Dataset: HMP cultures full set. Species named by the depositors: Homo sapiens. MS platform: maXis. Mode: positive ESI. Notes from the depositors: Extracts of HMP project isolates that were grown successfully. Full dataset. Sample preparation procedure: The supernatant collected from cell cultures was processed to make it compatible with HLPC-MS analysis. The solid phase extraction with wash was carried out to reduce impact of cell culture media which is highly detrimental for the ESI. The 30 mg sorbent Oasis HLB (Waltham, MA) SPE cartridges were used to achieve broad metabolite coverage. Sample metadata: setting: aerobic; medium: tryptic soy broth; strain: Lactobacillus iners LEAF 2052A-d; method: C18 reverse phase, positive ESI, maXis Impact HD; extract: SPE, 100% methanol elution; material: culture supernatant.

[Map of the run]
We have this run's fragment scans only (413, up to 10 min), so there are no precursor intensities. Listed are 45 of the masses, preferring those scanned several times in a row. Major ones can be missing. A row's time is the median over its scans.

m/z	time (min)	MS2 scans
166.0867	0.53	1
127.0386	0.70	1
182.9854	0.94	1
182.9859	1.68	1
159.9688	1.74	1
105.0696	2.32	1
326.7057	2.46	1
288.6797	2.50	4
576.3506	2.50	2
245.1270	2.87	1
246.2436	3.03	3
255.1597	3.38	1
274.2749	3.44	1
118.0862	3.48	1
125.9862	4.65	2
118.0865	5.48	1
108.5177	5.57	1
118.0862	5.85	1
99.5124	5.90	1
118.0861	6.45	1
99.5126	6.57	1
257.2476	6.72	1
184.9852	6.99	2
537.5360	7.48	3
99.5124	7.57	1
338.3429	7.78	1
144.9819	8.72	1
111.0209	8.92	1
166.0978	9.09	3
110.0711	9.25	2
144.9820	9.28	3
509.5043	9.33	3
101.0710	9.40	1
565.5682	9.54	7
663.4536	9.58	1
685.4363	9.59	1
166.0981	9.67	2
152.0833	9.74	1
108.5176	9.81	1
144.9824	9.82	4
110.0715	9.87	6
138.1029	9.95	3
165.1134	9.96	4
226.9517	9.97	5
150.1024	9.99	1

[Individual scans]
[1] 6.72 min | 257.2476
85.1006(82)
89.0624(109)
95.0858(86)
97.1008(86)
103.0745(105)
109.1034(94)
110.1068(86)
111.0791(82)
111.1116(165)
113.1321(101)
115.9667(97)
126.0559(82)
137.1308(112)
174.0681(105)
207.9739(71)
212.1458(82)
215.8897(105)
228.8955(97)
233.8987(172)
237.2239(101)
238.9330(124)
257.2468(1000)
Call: C16H33O2+; most likely C16H32O2 as [M+H]+. No structure assigned.

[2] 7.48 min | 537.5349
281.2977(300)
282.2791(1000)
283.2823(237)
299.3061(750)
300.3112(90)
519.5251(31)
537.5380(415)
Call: Tentatively N-[2-(hexadecanoylamino)ethyl]hexadecanamide, CCCCCCCCCCCCCCCC(=O)NCCNC(=O)CCCCCCCCCCCCCCC or a related isomer (C34H68N2O2, [M+H]+). Estimated probability 0.67.
Peak assignments:
m/z 537.5380 C34H69N2O2+ precursor
m/z 299.3061 C18H39N2O+
m/z 282.2791 C18H36NO+

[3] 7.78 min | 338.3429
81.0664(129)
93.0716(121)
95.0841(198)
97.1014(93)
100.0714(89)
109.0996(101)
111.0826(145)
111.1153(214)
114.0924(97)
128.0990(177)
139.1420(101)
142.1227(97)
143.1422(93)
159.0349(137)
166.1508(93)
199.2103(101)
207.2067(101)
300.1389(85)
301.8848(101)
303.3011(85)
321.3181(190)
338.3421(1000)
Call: Probably FA 22:1 amide, C22H43NO, as [M+H]+.

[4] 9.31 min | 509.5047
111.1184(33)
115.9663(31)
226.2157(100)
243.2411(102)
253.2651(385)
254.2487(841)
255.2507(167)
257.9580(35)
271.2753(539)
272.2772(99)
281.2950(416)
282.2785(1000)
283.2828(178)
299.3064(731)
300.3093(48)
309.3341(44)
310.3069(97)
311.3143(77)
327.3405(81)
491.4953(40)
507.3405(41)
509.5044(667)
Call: C32H65N2O2+; most likely C32H64N2O2 as [M+H]+. No structure assigned. Estimated probability 0.93. Likely class: Fatty Acyls.
Peak assignments:
m/z 509.5044 C32H65N2O2+ precursor
m/z 491.4953 C32H63N2O+ (H2O lost)
m/z 299.3064 C18H39N2O+
m/z 282.2785 C18H36NO+
m/z 281.2950 C18H37N2+
m/z 271.2753 C16H35N2O+
m/z 254.2487 C16H32NO+
m/z 243.2411 C14H31N2O+
m/z 226.2157 C14H28NO+
Ranked candidates for C32H64N2O2 [M+H]+:
N-[2-(tetradecanoylamino)ethyl]hexadecanamide, CCCCCCCCCCCCCCCC(=O)NCCNC(=O)CCCCCCCCCCCCC, p=50%
something else, p=50%

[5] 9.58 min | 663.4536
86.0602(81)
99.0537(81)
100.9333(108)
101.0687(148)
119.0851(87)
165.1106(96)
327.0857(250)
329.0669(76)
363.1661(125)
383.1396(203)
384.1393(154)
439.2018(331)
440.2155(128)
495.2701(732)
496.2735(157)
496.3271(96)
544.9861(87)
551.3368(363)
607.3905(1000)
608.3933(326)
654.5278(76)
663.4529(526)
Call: C42H64O4P+; most likely C42H63O4P as [M+H]+. No structure assigned.

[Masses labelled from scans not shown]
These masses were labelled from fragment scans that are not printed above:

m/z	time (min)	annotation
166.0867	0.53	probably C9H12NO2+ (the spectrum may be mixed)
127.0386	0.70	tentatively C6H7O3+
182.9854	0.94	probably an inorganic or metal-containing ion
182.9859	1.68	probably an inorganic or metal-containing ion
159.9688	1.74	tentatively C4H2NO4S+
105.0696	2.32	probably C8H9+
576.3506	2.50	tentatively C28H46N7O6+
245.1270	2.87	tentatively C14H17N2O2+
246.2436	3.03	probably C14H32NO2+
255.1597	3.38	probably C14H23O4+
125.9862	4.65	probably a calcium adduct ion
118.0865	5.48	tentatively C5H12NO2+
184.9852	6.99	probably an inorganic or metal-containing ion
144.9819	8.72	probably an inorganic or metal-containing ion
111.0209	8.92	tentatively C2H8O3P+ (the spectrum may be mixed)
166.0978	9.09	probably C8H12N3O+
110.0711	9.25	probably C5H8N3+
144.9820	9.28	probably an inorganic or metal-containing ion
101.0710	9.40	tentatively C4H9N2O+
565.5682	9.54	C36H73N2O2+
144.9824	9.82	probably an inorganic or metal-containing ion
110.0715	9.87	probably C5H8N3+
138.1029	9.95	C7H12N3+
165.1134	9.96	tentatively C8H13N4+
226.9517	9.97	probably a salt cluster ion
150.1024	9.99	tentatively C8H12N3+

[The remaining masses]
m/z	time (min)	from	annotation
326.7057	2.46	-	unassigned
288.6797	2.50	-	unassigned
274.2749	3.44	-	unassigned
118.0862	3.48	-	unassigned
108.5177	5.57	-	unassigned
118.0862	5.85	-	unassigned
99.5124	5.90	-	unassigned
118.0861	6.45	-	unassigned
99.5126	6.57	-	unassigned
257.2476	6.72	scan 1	probably C16H32O2 [M+H]+
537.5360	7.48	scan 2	tentatively N-[2-(hexadecanoylamino)ethyl]hexadecanamide or an isomer, C34H68N2O2 [M+H]+, usually a lab contaminant
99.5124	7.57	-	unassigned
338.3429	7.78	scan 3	likely FA 22:1 amide, C22H43NO [M+H]+, usually a lab contaminant
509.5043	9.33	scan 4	probably C32H64N2O2 [M+H]+
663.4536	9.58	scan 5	probably C42H63O4P [M+H]+
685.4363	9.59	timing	probably [M+Na]+ of the molecule that gives 663.4536 (C42H63O4P)
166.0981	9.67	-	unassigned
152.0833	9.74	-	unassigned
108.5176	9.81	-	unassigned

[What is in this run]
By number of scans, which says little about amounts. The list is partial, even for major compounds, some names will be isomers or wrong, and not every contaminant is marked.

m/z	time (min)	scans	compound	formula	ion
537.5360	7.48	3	tentatively N-[2-(hexadecanoylamino)ethyl]hexadecanamide or an isomer, usually a lab contaminant	C34H68N2O2	[M+H]+
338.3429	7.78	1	likely FA 22:1 amide, usually a lab contaminant	C22H43NO	[M+H]+